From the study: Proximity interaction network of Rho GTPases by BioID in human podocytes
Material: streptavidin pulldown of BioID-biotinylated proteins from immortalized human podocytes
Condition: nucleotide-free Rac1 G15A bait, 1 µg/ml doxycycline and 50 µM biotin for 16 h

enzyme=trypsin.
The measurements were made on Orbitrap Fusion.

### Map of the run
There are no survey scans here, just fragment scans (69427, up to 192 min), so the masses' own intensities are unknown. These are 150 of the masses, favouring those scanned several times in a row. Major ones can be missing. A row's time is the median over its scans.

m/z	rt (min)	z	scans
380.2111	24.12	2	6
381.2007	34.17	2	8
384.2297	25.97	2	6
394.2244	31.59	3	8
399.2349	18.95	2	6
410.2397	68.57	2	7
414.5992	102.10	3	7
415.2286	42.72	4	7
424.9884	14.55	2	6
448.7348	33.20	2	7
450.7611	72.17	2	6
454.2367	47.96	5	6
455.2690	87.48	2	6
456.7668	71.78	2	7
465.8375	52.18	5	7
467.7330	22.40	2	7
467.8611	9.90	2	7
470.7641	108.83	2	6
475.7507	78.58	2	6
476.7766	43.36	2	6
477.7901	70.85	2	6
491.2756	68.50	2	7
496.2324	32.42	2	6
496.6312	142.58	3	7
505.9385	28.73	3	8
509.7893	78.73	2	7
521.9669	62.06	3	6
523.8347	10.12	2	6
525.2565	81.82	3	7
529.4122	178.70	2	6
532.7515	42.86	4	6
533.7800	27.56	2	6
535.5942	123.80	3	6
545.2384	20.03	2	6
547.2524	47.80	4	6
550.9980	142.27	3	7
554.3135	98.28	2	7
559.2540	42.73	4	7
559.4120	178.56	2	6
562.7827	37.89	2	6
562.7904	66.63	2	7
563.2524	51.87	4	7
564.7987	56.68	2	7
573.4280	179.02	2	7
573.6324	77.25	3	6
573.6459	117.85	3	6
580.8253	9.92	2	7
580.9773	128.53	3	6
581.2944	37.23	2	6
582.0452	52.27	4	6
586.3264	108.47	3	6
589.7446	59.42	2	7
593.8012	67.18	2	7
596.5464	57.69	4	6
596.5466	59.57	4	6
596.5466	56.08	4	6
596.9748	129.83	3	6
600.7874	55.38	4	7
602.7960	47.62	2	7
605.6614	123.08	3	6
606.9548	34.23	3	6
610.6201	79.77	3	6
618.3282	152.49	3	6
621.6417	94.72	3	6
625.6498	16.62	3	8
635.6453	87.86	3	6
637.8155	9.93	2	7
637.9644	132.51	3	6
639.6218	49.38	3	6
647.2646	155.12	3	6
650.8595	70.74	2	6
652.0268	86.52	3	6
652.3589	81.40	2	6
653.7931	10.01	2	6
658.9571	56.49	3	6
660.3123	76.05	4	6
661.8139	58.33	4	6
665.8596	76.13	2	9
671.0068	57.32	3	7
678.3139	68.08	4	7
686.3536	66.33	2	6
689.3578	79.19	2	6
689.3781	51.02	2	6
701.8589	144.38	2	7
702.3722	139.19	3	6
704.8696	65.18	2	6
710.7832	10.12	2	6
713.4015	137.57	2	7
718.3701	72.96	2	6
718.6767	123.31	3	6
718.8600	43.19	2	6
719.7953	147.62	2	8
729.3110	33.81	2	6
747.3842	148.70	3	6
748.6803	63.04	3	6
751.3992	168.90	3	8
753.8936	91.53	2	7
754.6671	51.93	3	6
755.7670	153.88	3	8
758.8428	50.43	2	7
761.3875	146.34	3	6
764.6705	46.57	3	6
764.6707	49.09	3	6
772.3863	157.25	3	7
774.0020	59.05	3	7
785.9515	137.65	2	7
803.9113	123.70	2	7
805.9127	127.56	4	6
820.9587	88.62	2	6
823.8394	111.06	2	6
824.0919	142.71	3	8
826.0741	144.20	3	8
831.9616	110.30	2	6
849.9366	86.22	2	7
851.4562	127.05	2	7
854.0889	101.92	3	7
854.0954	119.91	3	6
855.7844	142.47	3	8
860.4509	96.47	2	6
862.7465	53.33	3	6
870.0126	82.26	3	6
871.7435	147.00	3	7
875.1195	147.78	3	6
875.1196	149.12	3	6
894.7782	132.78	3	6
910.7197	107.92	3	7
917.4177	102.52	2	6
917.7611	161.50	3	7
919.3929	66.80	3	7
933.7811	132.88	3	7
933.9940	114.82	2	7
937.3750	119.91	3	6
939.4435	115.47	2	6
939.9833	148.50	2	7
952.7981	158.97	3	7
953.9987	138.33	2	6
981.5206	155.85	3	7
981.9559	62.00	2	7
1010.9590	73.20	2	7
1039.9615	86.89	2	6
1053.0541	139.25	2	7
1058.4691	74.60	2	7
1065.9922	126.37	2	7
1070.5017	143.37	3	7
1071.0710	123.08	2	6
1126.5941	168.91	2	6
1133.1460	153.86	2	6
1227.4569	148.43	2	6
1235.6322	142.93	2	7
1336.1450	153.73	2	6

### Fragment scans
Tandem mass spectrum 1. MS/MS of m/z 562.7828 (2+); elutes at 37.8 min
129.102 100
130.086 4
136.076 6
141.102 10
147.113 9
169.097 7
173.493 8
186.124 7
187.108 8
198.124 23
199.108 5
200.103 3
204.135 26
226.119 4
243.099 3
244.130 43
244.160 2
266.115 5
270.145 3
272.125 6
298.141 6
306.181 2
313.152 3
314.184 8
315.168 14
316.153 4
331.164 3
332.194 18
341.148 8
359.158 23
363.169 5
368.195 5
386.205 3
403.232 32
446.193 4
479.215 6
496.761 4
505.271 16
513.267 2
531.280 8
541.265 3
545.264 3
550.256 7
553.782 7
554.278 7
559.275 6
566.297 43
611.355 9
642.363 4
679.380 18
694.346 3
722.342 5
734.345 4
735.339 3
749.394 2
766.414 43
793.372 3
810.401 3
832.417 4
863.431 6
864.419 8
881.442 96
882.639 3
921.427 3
Suggested sequence: GK[+58.0055]DSLYAQGK (likely)
From: Large ribosomal subunit protein eL42 (RPL36A, P83881), if the peptide is right
Peaks accounted for: 129.102 y(1)-H2O, 881.442 y(8), 244.130 b(2), 566.297 y(5), 766.414 y(7), 403.232 y(4), 204.135 y(2), 359.158 b(3), 332.194 y(3), 679.380 y(6), 315.168 y(3)-NH3, 147.113 y(1), 314.184 y(3)-H2O, 341.148 b(3)-H2O, 864.419 y(8)-NH3, 187.108 y(2)-NH3, 531.280 a(5), 554.278 parent-NH3(2+), 186.124 y(2)-H2O, 553.782 parent-H2O(2+), 136.076 immonium Y, 863.431 y(8)-H2O, 559.275 b(5), 479.215 int(DSLY), 298.141 int(DSL-H2O), 722.342 b(6), 363.169 int(YAQ), 446.193 b(4), 130.086 y(1)-NH3, 316.153 int(DSL), 226.119 b(2)-H2O, 541.265 b(5)-H2O, 694.346 a(6), 200.103 int(AQ), 386.205 y(4)-NH3, 921.427 b(8), 793.372 b(7), 331.164 a(3), 749.394 y(7)-NH3

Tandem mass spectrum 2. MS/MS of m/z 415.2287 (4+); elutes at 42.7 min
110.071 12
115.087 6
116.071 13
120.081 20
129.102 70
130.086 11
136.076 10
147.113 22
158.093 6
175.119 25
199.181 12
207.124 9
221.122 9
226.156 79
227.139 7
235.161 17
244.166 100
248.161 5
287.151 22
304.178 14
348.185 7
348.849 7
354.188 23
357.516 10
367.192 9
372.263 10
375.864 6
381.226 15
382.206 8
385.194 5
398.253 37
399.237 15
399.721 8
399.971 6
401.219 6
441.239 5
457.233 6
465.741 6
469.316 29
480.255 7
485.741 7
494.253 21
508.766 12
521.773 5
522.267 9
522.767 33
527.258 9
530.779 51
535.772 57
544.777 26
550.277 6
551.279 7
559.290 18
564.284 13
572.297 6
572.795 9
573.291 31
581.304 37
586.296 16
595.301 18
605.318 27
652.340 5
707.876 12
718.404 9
Suggested sequence: FRHGFREGTTPKPK (near certain)
From: Large ribosomal subunit protein eL37 (RPL37, P61927)
Peaks accounted for: 244.166 y(2), 226.156 y(2)-H2O, 129.102 y(1)-H2O, 535.772 b(9)-H2O(2+), 469.316 y(4), 544.777 b(9)(2+), 287.151 b(2)-NH3, 147.113 y(1), 494.253 b(8)(2+), 120.081 immonium F, 595.301 b(10)(2+), 235.161 y(4)(2+), 586.296 b(10)-H2O(2+), 304.178 b(2), 707.876 b(12)(2+), 110.071 immonium H, 130.086 y(1)-NH3, 372.263 y(3), 221.122 b(3)(2+), 485.741 b(8)-NH3(2+), 480.255 b(4)-H2O, 227.139 y(2)-NH3, 457.233 b(7)-NH3(2+), 401.219 b(6)(2+), 465.741 b(7)(2+), 441.239 b(3)

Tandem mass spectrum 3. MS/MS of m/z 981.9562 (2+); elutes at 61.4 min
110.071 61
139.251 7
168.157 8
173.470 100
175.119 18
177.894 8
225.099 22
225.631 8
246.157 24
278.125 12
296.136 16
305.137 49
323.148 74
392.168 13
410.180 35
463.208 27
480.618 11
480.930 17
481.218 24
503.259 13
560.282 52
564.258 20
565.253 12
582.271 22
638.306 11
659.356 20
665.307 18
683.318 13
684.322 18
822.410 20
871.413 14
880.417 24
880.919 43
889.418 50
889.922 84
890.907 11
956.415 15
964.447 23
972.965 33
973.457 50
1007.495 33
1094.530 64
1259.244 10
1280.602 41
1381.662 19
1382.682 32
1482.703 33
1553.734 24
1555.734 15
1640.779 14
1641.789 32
Suggested sequence: NAHSATTWSGQYVGGAEAR (near certain)
From: Streptavidin (P22629, Streptomyces avidinii), a common contaminant
Peaks accounted for: 889.922 y(17)(2+) 13C, 323.148 b(3), 1094.530 y(11), 110.071 immonium H, 560.282 y(6), 889.418 y(17)(2+), 973.457 parent-NH3(2+), 305.137 b(3)-H2O, 880.919 y(17)-NH3(2+), 1280.602 y(12), 410.180 b(4), 1482.703 y(14), 972.965 parent-H2O(2+), 1007.495 y(10), 463.208 b(5)-H2O, 246.157 y(2), 481.218 b(5), 880.417 y(17)-H2O(2+), 1553.734 y(15), 225.099 int(HS), 582.271 b(6), 564.258 b(6)-H2O, 659.356 y(7), 822.410 y(8), 1381.662 y(13), 175.119 y(1), 665.307 b(7)-H2O, 296.136 int(AHS), 956.415 b(9), 1640.779 y(16), 392.168 b(4)-H2O, 503.259 y(5), 683.318 b(7), 278.125 int(AHS-H2O)

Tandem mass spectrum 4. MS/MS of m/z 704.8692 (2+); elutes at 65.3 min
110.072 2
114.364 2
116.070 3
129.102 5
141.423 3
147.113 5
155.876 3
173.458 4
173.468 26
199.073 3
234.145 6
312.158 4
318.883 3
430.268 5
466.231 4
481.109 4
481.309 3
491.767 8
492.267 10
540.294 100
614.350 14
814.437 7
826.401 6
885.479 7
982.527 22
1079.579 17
Suggested sequence: ESLPPAAEPSPVSK (near certain)
From: p21-activated protein kinase-interacting protein 1 (PAK1IP1, Q9NWT1)
Peaks accounted for: 540.294 y(11)(2+), 982.527 y(10), 1079.579 y(11), 614.350 y(6), 492.267 y(10)(2+) 13C, 491.767 y(10)(2+), 885.479 y(9), 814.437 y(8), 234.145 y(2), 129.102 y(1)-H2O, 147.113 y(1), 430.268 y(4), 312.158 b(3)-H2O, 466.231 int(PPAAE), 199.073 b(2)-H2O

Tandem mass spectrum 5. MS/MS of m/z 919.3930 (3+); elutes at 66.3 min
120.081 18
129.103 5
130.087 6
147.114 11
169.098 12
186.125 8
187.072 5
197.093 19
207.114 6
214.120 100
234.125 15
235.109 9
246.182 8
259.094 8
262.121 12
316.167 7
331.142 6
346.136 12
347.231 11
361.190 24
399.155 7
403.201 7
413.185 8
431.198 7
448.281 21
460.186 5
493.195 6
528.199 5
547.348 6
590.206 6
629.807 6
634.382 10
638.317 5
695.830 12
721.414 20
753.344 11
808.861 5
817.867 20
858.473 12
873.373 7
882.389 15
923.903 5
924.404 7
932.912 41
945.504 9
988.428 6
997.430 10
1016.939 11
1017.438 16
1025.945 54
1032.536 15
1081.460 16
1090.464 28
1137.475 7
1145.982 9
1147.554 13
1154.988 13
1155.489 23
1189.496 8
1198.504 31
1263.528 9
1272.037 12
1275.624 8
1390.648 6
Suggested sequence: VNFSEEGETEEDDQDSSHSSVTTVK (near certain)
From: Torsin-1A-interacting protein 1 (TOR1AIP1, Q5JTV8)
Peaks accounted for: 214.120 b(2), 1025.945 y(19)(2+), 932.912 y(17)(2+), 1198.504 y(22)(2+), 1090.464 y(20)(2+), 361.190 b(3), 1155.489 y(21)(2+) 13C, 448.281 y(4), 817.867 y(15)(2+), 721.414 y(7), 197.093 b(2)-NH3, 120.081 immonium F, 1081.460 y(20)-H2O(2+), 1017.438 y(19)-NH3(2+), 1032.536 y(10), 882.389 y(16)(2+), 234.125 int(NF-CO), 1154.988 y(21)(2+), 1272.037 y(23)(2+), 262.121 int(NF), 695.830 y(13)(2+), 858.473 y(8), 347.231 y(3), 147.114 y(1), 1016.939 y(19)-H2O(2+), 753.344 y(14)(2+), 997.430 y(18)(2+), 634.382 y(6), 945.504 y(9), 1145.982 y(21)-H2O(2+), 235.109 int(FS), 1263.528 y(23)-NH3(2+), 246.182 y(2), 1189.496 y(22)-H2O(2+), 186.125 a(2), 259.094 int(EE), 1275.624 y(12), 924.404 y(17)-NH3(2+), 431.198 b(4)-NH3, 988.428 y(18)-H2O(2+), 1390.648 y(13), 493.195 int(FSEE), 207.114 int(FS-CO), 547.348 y(5), 130.087 y(1)-NH3, 629.807 y(12)-NH3(2+), 808.861 y(15)-H2O(2+), 638.317 y(12)(2+), 923.903 y(17)-H2O(2+), 129.103 y(1)-H2O, 187.072 int(EG)

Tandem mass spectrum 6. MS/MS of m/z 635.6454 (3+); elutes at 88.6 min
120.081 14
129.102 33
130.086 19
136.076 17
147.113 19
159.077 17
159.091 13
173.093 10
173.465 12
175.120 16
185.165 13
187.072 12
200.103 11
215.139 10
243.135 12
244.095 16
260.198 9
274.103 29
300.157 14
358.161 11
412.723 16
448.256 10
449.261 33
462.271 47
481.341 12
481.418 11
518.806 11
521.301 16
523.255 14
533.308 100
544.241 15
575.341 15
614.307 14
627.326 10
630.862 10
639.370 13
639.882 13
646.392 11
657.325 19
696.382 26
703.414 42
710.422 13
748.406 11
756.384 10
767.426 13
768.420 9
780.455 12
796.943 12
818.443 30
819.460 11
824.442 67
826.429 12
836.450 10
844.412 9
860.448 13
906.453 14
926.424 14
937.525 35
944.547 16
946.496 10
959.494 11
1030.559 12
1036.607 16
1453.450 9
Suggested sequence: LEGLGSSEADQDGLASTVR (near certain)
From: Cytoskeleton-associated protein 4 (CKAP4, Q07065)
Peaks accounted for: 533.308 y(5), 462.271 y(4), 703.414 y(7), 818.443 y(8), 175.120 y(1), 300.157 b(3), 243.135 b(2), 646.392 y(6), 946.496 y(9), 215.139 a(2), 844.412 b(9)

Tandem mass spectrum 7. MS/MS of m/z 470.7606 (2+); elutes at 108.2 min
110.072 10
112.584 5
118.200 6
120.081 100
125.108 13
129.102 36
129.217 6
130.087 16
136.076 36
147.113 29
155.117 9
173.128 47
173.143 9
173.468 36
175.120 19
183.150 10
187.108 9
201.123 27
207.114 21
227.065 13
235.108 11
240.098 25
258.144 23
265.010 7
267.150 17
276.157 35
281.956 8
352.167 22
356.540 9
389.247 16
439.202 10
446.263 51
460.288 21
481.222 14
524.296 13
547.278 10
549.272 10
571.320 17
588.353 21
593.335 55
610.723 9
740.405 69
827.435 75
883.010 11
Suggested sequence: LSFFGLEK (near certain)
From: Zinc transporter ZIP10 (SLC39A10, Q9ULF5)
Peaks accounted for: 120.081 immonium F, 827.435 y(7), 740.405 y(6), 593.335 y(5), 446.263 y(4), 173.128 a(2), 129.102 y(1)-H2O, 276.157 y(2), 147.113 y(1), 201.123 b(2), 258.144 y(2)-H2O, 352.167 int(FFG), 207.114 int(SF-CO), 389.247 y(3), 130.087 y(1)-NH3, 235.108 int(SF), 439.202 int(SFFG)

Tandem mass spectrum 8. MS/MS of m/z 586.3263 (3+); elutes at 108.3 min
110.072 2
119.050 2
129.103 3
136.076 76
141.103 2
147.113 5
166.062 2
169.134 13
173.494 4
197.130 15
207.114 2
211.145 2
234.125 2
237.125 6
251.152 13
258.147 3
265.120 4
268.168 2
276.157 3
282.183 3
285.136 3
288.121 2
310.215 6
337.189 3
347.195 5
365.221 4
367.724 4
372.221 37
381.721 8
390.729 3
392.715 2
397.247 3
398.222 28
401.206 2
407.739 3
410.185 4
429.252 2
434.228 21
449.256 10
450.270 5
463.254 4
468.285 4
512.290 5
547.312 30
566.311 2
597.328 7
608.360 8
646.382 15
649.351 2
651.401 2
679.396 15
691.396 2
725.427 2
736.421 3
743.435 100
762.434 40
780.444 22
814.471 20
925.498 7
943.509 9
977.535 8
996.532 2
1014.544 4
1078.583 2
Suggested sequence: IHFPLATYAPVISAEK (near certain)
From: Tubulin alpha-1B chain (TUBA1B, P68363) (or a close relative)
Peaks accounted for: 743.435 y(7), 136.076 immonium Y, 762.434 b(7)-H2O, 372.221 y(7)(2+), 547.312 y(5), 398.222 b(3), 780.444 b(7), 434.228 y(4), 814.471 y(8), 646.382 y(6), 197.130 int(PV), 679.396 b(6), 251.152 b(2), 169.134 int(PV-CO), 943.509 b(8), 977.535 y(9), 608.360 b(5), 381.721 b(7)-H2O(2+), 925.498 b(8)-H2O, 597.328 int(PVISAE), 310.215 int(PVI), 237.125 int(TY-CO), 347.195 y(3), 147.113 y(1), 1014.544 b(9), 468.285 int(PVISA), 463.254 b(8)-H2O(2+), 265.120 int(TY), 276.157 y(2), 129.103 y(1)-H2O, 258.147 y(2)-H2O, 397.247 int(PVIS), 285.136 int(HF), 282.183 int(PLA), 390.729 b(7)(2+), 407.739 y(8)(2+), 725.427 y(7)-H2O, 401.206 int(ISAE), 110.072 immonium H, 996.532 b(9)-H2O, 651.401 a(6), 429.252 int(FPLA), 268.168 int(APV), 1078.583 y(10), 288.121 int(SAE), 566.311 y(11)-H2O(2+), 211.145 int(PL)

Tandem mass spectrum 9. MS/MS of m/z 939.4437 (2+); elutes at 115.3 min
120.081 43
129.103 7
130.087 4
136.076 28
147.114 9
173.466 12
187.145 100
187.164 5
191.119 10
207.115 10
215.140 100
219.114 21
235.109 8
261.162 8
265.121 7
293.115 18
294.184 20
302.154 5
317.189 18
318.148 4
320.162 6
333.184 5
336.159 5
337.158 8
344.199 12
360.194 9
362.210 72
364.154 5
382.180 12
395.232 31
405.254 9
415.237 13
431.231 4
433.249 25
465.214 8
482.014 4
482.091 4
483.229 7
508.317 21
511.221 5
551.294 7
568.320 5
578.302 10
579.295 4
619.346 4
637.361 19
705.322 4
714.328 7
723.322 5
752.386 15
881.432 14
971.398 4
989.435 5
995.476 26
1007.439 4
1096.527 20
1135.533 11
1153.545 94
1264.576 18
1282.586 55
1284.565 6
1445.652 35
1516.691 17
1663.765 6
Suggested sequence: TLFAYEGTNEDELTFK (near certain)
From: CD2-associated protein (CD2AP, Q9Y5K6)
Peaks accounted for: 187.145 a(2), 215.140 b(2), 1153.545 y(10), 362.210 b(3), 1282.586 y(11), 120.081 immonium F, 1445.652 y(12), 395.232 y(3), 136.076 immonium Y, 995.476 y(8), 433.249 b(4), 508.317 y(4), 219.114 int(FA), 294.184 y(2), 1096.527 y(9), 637.361 y(5), 293.115 int(YE), 1264.576 y(11)-H2O, 1516.691 y(13), 752.386 y(6), 881.432 y(7), 415.237 b(4)-H2O, 382.180 int(FAY), 344.199 b(3)-H2O, 1135.533 y(10)-H2O, 191.119 int(FA-CO), 578.302 b(5)-H2O, 207.115 int(AY-CO), 147.114 y(1), 405.254 a(4), 261.162 int(LF), 235.109 int(AY), 265.121 int(YE-CO), 129.103 y(1)-H2O, 714.328 y(12)-H2O(2+), 1663.765 y(14), 511.221 int(FAYE), 364.154 int(AYE), 619.346 y(5)-H2O, 130.087 y(1)-NH3

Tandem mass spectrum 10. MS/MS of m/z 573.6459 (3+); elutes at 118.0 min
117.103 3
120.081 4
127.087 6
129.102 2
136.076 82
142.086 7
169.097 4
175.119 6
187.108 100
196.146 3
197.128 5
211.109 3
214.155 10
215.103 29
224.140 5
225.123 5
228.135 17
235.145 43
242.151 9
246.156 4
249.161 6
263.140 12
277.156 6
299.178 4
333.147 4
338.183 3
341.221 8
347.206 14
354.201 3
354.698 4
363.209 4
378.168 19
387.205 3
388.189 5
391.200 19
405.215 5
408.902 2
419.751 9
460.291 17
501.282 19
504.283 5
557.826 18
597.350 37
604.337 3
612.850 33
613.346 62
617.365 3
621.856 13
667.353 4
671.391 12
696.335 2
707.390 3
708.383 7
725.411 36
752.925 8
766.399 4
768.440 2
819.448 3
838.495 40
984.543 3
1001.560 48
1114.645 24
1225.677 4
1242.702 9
Suggested sequence: DVYVQLYLQHLTAR (near certain)
From: Lamina-associated polypeptide 2, isoforms beta/gamma (TMPO, P42167)
Peaks accounted for: 187.108 a(2), 136.076 immonium Y, 613.346 y(10)-NH3(2+), 1001.560 y(8), 235.145 int(VY-CO), 838.495 y(7), 597.350 y(5), 725.411 y(6), 612.850 y(10)-H2O(2+), 215.103 b(2), 1114.645 y(9), 378.168 b(3), 391.200 int(YVQ), 501.282 y(8)(2+), 557.826 y(9)(2+), 228.135 int(VQ), 460.291 y(4), 347.206 y(3), 621.856 y(10)(2+), 263.140 int(VY), 671.391 y(11)(2+), 214.155 int(QL-CO), 419.751 y(7)(2+), 242.151 int(QL), 1242.702 y(10), 752.925 y(12)(2+), 341.221 int(VQL), 708.383 y(6)-NH3, 175.119 y(1), 249.161 int(LY-CO), 277.156 int(LY), 405.215 int(QLY), 504.283 int(YVQL), 299.178 y(5)(2+), 246.156 y(2), 363.209 y(6)(2+), 354.698 y(6)-NH3(2+), 1225.677 y(10)-NH3, 354.201 y(6)-H2O(2+)

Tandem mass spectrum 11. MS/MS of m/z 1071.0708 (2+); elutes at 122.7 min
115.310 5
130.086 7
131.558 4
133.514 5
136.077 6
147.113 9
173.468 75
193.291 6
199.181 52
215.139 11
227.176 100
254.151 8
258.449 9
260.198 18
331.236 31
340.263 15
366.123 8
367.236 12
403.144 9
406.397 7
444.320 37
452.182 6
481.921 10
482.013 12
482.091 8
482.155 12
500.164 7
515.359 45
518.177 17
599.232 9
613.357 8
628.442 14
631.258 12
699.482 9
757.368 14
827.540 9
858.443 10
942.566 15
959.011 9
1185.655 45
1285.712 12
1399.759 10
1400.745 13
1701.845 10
Suggested sequence: IIITGDEDVDQDQALALAIK (near certain)
From: Band 4.1-like protein 1 (EPB41L1, Q9H4G0)
Peaks accounted for: 227.176 b(2), 199.181 a(2), 1185.655 y(11), 515.359 y(5), 444.320 y(4), 331.236 y(3), 260.198 y(2), 942.566 y(9), 340.263 b(3), 628.442 y(6), 215.139 int(IT), 1399.759 y(13), 147.113 y(1), 827.540 y(8), 699.482 y(7), 613.357 b(6), 130.086 y(1)-NH3

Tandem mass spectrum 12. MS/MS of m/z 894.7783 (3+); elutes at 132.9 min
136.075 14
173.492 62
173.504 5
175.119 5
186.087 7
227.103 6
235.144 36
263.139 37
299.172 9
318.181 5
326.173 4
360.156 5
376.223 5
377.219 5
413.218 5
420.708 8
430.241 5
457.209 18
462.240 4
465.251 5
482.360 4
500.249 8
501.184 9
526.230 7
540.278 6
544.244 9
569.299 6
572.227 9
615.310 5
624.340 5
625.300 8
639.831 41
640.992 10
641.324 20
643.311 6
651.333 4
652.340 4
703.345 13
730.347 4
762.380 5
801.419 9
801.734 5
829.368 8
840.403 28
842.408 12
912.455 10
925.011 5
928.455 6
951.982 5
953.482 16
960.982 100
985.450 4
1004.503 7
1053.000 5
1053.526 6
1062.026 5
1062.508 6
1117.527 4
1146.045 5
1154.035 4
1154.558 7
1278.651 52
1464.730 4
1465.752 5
Suggested sequence: YVLGQNSPPFDSVPEVIHYYTTR (near certain)
From: SH2 domain-containing adapter protein B (SHB, Q15464)
Peaks accounted for: 960.982 y(16)(2+), 1278.651 y(10), 639.831 y(10)(2+), 263.139 b(2), 235.144 a(2), 840.403 y(6), 457.209 int(PPFD), 953.482 y(7), 136.075 immonium Y, 703.345 y(5), 842.408 b(8)-NH3, 912.455 y(15)(2+), 544.244 int(PPFDS), 299.172 int(LGQ), 420.708 y(6)(2+), 186.087 int(GQ), 1004.503 y(17)(2+), 227.103 int(PE), 643.311 int(PPFDSV), 540.278 y(4), 376.223 b(3), 951.982 y(16)-H2O(2+), 413.218 int(LGQN), 175.119 y(1), 377.219 y(3), 762.380 b(7), 1053.000 y(18)-NH3(2+), 360.156 int(PFD), 1464.730 y(12), 326.173 int(VPE)

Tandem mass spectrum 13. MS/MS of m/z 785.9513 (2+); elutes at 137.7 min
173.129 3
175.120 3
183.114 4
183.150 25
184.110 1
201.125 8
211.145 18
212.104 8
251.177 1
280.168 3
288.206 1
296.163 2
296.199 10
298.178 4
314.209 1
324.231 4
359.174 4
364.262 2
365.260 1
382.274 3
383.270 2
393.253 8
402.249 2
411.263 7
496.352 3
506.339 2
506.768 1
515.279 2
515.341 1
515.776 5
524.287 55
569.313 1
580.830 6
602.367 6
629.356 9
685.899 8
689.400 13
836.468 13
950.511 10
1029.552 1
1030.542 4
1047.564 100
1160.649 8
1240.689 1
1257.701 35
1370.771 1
Suggested sequence: ISLPLPNFSSLNLR (near certain)
From: Vimentin (VIM, P08670)
Peaks accounted for: 1047.564 y(9), 524.287 y(9)(2+), 1257.701 y(11), 183.150 int(LP-CO), 211.145 int(LP), 689.400 y(6), 836.468 y(7), 296.199 b(3)-H2O, 950.511 y(8), 629.356 y(11)(2+), 201.125 b(2), 685.899 y(12)(2+), 212.104 int(PN), 393.253 b(4)-H2O, 1160.649 y(10), 411.263 b(4), 580.830 y(10)(2+), 602.367 y(5), 515.776 y(9)-NH3(2+), 359.174 int(PNF), 298.178 int(SLP), 324.231 int(LPL), 1030.542 y(9)-NH3, 183.114 b(2)-H2O, 280.168 int(SLP-H2O), 173.129 a(2), 175.120 y(1), 402.249 y(3), 506.339 b(5)-H2O, 383.270 a(4), 515.279 y(9)-H2O(2+), 569.313 int(PLPNF), 184.110 int(PN-CO), 288.206 y(2), 314.209 b(3), 1029.552 y(9)-H2O

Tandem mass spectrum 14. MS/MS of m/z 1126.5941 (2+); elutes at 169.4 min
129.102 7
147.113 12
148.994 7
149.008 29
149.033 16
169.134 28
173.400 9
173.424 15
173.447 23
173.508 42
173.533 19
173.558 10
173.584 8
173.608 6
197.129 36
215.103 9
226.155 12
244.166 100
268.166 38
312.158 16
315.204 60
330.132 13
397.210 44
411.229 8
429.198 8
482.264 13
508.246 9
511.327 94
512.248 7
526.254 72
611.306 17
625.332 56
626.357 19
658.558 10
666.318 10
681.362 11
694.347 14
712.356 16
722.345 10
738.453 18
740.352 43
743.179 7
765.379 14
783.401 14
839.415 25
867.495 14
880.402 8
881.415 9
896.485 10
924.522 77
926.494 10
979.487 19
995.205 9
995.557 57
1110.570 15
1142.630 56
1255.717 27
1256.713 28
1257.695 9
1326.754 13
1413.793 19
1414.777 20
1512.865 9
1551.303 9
Suggested sequence: DVPVAEEVSALFAGELNPVAPK (near certain)
From: AP-3 complex subunit delta-1 (AP3D1, O14617)
Peaks accounted for: 244.166 y(2), 511.327 y(5), 924.522 y(9), 526.254 int(PVAEE), 315.204 y(3), 995.557 y(10), 1142.630 y(11), 397.210 int(PVAE), 740.352 b(7), 268.166 int(PVA), 197.129 int(VP), 1256.713 y(12) 13C, 169.134 int(VP-CO), 1255.717 y(12), 839.415 b(8), 1413.793 y(14), 979.487 b(10)-H2O, 738.453 y(7), 611.306 b(6), 312.158 b(3), 712.356 a(7), 1110.570 b(11), 867.495 y(8), 330.132 int(AEE), 1326.754 y(13), 482.264 b(5), 147.113 y(1), 226.155 y(2)-H2O, 722.345 b(7)-H2O, 215.103 b(2), 1512.865 y(15), 411.229 b(4), 429.198 int(VAEE), 129.102 y(1)-H2O

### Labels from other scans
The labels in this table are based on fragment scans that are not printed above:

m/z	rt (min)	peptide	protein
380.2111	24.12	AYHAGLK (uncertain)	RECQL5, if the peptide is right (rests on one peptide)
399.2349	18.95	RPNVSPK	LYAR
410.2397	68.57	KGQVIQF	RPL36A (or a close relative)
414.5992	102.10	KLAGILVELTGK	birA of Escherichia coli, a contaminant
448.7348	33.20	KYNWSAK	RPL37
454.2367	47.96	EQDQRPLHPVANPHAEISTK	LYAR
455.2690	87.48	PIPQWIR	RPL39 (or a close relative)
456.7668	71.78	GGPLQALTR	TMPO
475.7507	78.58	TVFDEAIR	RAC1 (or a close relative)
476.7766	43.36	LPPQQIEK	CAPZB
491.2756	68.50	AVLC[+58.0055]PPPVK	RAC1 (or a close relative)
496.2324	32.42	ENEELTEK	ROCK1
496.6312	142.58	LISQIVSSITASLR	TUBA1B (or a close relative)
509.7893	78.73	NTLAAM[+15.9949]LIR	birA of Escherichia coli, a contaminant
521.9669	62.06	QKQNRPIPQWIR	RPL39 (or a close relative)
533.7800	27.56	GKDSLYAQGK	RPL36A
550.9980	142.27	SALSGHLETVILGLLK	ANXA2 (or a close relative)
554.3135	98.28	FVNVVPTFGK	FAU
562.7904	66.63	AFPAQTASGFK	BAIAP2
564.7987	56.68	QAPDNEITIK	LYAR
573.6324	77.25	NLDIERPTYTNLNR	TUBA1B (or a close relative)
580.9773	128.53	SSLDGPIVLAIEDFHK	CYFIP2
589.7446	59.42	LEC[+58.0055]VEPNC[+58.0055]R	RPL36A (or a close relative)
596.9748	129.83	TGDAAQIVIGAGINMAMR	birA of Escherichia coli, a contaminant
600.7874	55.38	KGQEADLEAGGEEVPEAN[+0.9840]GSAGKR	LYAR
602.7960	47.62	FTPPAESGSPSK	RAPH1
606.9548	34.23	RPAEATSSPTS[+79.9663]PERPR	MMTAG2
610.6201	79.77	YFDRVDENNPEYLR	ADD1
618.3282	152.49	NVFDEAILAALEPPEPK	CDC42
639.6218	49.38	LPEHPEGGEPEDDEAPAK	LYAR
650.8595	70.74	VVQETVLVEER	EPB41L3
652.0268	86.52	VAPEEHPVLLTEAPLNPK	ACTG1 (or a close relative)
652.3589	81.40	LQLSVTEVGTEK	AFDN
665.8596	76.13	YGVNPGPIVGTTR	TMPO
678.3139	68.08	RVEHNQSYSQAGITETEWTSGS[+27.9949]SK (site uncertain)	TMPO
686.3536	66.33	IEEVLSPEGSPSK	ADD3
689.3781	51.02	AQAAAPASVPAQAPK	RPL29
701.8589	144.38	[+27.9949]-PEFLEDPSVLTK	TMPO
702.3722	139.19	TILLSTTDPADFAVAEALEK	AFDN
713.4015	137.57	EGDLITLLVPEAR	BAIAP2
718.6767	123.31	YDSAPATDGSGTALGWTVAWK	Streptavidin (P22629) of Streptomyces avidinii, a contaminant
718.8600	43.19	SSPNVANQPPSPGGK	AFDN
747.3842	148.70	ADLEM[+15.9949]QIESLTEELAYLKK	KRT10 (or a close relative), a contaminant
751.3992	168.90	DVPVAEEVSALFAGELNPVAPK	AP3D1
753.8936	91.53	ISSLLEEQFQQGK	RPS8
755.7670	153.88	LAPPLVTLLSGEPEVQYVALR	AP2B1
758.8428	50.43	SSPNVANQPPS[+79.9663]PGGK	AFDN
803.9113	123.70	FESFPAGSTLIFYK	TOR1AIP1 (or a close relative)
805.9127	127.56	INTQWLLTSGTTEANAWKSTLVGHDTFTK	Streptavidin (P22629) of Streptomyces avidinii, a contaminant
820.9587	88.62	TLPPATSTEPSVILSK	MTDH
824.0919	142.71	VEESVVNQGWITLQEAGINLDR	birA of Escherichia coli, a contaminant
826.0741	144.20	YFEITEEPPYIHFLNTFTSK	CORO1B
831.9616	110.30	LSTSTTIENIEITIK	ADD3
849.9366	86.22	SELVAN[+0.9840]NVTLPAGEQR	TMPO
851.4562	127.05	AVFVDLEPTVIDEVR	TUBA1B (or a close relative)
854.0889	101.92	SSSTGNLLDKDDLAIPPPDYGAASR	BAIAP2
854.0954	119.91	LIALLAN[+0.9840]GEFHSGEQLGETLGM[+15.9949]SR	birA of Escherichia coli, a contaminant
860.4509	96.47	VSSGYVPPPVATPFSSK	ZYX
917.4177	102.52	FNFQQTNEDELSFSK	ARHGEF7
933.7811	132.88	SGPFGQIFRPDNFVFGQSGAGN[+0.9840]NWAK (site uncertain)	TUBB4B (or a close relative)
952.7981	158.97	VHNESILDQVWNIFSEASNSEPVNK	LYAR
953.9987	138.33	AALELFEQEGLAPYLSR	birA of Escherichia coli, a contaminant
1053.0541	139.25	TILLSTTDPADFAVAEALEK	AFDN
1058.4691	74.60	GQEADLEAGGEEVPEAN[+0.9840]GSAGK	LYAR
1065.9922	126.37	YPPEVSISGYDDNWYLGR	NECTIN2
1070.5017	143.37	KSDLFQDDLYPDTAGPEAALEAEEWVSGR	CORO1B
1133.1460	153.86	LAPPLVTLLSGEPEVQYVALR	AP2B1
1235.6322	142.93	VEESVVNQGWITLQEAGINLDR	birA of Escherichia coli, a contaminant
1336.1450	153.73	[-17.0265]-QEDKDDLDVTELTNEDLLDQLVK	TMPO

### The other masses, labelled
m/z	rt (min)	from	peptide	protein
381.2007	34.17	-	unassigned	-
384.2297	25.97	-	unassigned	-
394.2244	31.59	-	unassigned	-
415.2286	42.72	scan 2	FRHGFREGTTPKPK	RPL37
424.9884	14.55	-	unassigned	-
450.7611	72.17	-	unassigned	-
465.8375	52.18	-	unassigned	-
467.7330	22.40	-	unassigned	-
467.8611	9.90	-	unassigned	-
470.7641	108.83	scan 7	LSFFGLEK	SLC39A10
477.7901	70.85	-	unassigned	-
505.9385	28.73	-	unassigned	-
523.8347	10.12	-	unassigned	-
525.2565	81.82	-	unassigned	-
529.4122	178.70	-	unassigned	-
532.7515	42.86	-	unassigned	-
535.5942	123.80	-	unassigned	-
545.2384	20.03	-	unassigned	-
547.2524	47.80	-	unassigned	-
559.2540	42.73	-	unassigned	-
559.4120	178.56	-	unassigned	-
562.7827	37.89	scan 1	GK[+58.0055]DSLYAQGK (uncertain)	RPL36A, if the peptide is right
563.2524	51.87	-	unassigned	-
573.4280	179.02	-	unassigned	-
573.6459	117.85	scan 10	DVYVQLYLQHLTAR	TMPO
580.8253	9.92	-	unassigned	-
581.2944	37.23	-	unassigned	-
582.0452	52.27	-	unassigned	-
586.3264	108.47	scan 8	IHFPLATYAPVISAEK	TUBA1B (or a close relative)
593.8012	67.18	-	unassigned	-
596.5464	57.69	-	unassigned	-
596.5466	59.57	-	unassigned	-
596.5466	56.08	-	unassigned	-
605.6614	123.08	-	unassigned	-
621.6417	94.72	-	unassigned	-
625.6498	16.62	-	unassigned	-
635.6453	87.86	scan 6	LEGLGSSEADQDGLASTVR	CKAP4
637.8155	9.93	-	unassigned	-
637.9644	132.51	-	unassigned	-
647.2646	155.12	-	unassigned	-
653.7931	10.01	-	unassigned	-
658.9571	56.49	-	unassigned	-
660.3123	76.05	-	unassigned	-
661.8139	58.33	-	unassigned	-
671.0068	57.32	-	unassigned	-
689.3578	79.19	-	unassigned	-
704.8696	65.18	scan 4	ESLPPAAEPSPVSK	PAK1IP1
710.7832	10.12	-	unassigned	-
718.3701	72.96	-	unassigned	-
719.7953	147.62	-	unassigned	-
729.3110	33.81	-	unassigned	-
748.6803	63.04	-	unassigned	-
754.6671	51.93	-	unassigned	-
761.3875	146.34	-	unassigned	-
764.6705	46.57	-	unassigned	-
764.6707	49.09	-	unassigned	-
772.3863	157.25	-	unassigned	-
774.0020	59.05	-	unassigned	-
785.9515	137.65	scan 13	ISLPLPNFSSLNLR	VIM
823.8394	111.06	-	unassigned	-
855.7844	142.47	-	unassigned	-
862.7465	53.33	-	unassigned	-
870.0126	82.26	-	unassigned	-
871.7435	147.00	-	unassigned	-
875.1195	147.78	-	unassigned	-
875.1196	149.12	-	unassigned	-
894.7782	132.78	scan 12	YVLGQNSPPFDSVPEVIHYYTTR	SHB
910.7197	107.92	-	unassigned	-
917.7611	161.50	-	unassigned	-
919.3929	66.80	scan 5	VNFSEEGETEEDDQDSSHSSVTTVK	TOR1AIP1
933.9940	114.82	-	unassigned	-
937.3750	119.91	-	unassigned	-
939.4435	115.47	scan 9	TLFAYEGTNEDELTFK	CD2AP
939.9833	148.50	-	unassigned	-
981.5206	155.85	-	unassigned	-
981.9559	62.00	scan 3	NAHSATTWSGQYVGGAEAR	Streptavidin (P22629) of Streptomyces avidinii, a contaminant
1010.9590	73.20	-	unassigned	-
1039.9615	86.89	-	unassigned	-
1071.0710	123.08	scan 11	IIITGDEDVDQDQALALAIK	EPB41L1
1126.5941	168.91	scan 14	DVPVAEEVSALFAGELNPVAPK	AP3D1
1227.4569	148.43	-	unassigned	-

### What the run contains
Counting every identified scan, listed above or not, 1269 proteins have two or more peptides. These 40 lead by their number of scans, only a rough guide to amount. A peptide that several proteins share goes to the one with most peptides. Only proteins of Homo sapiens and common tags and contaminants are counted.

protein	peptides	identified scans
Cell growth-regulating nucleolar protein (LYAR, Q9NX58)	90	539
Lamina-associated polypeptide 2, isoforms beta/gamma (TMPO, P42167)	83	506
Bifunctional ligase/repressor BirA (birA, P06709, Escherichia coli), a common contaminant	46	441
Afadin (AFDN, P55196)	101	345
Streptavidin (P22629, Streptomyces avidinii), a common contaminant	27	321
Neuroblast differentiation-associated protein AHNAK (AHNAK, Q09666)	162	286
Band 4.1-like protein 3 (EPB41L3, Q9Y2J2)	69	250
Talin-1 (TLN1, Q9Y490)	112	242
Ankycorbin (RAI14, Q9P0K7)	73	213
Filamin-A (FLNA, P21333)	101	197
Keratin, type II cytoskeletal 1 (KRT1, P04264), a common contaminant	41	174
CD2-associated protein (CD2AP, Q9Y5K6)	50	171
BAR/IMD domain-containing adapter protein 2 (BAIAP2, Q9UQB8)	40	167
Cytoplasmic FMR1-interacting protein 1 (CYFIP1, Q7L576)	59	163
Band 4.1-like protein 2 (EPB41L2, O43491)	57	158
Alpha-adducin (ADD1, P35611)	50	157
Gamma-adducin (ADD3, Q9UEY8)	48	151
Tubulin alpha-1B chain (TUBA1B, P68363) (or a close relative)	29	149
Tight junction protein 1 (TJP1, Q07157)	75	146
Myosin phosphatase Rho-interacting protein (MPRIP, Q6WCQ1)	57	145
Catenin delta-1 (CTNND1, O60716)	51	137
Actin, cytoplasmic 2 (ACTG1, P63261)	31	135
Torsin-1A-interacting protein 1 (TOR1AIP1, Q5JTV8)	38	130
Annexin A2 (ANXA2, P07355)	37	127
Rho guanine nucleotide exchange factor 7 (ARHGEF7, Q14155)	45	122
AP-3 complex subunit delta-1 (AP3D1, O14617)	47	121
Tubulin beta-4B chain (TUBB4B, P68371)	31	117
Keratin, type I cytoskeletal 10 (KRT10, P13645), a common contaminant	33	116
Tight junction protein 2 (TJP2, Q9UDY2)	55	114
Rho-associated protein kinase 1 (ROCK1, Q13464)	65	112
AP-2 complex subunit beta (AP2B1, P63010)	50	112
ARF GTPase-activating protein GIT2 (GIT2, Q14161)	40	111
Uveal autoantigen with coiled-coil domains and ankyrin repeats (UACA, Q9BZF9)	65	108
Nucleolar protein 56 (NOP56, O00567)	43	107
Vimentin (VIM, P08670)	38	105
Histone H1.4 (H1-4, P10412)	33	103
Ras-related C3 botulinum toxin substrate 1 (RAC1, P63000)	21	102
Large ribosomal subunit protein eL42 (RPL36A, P83881)	19	100
Nck-associated protein 1 (NCKAP1, Q9Y2A7)	45	99
Elongation factor 1-alpha 1 (EEF1A1, P68104) (or a close relative)	30	99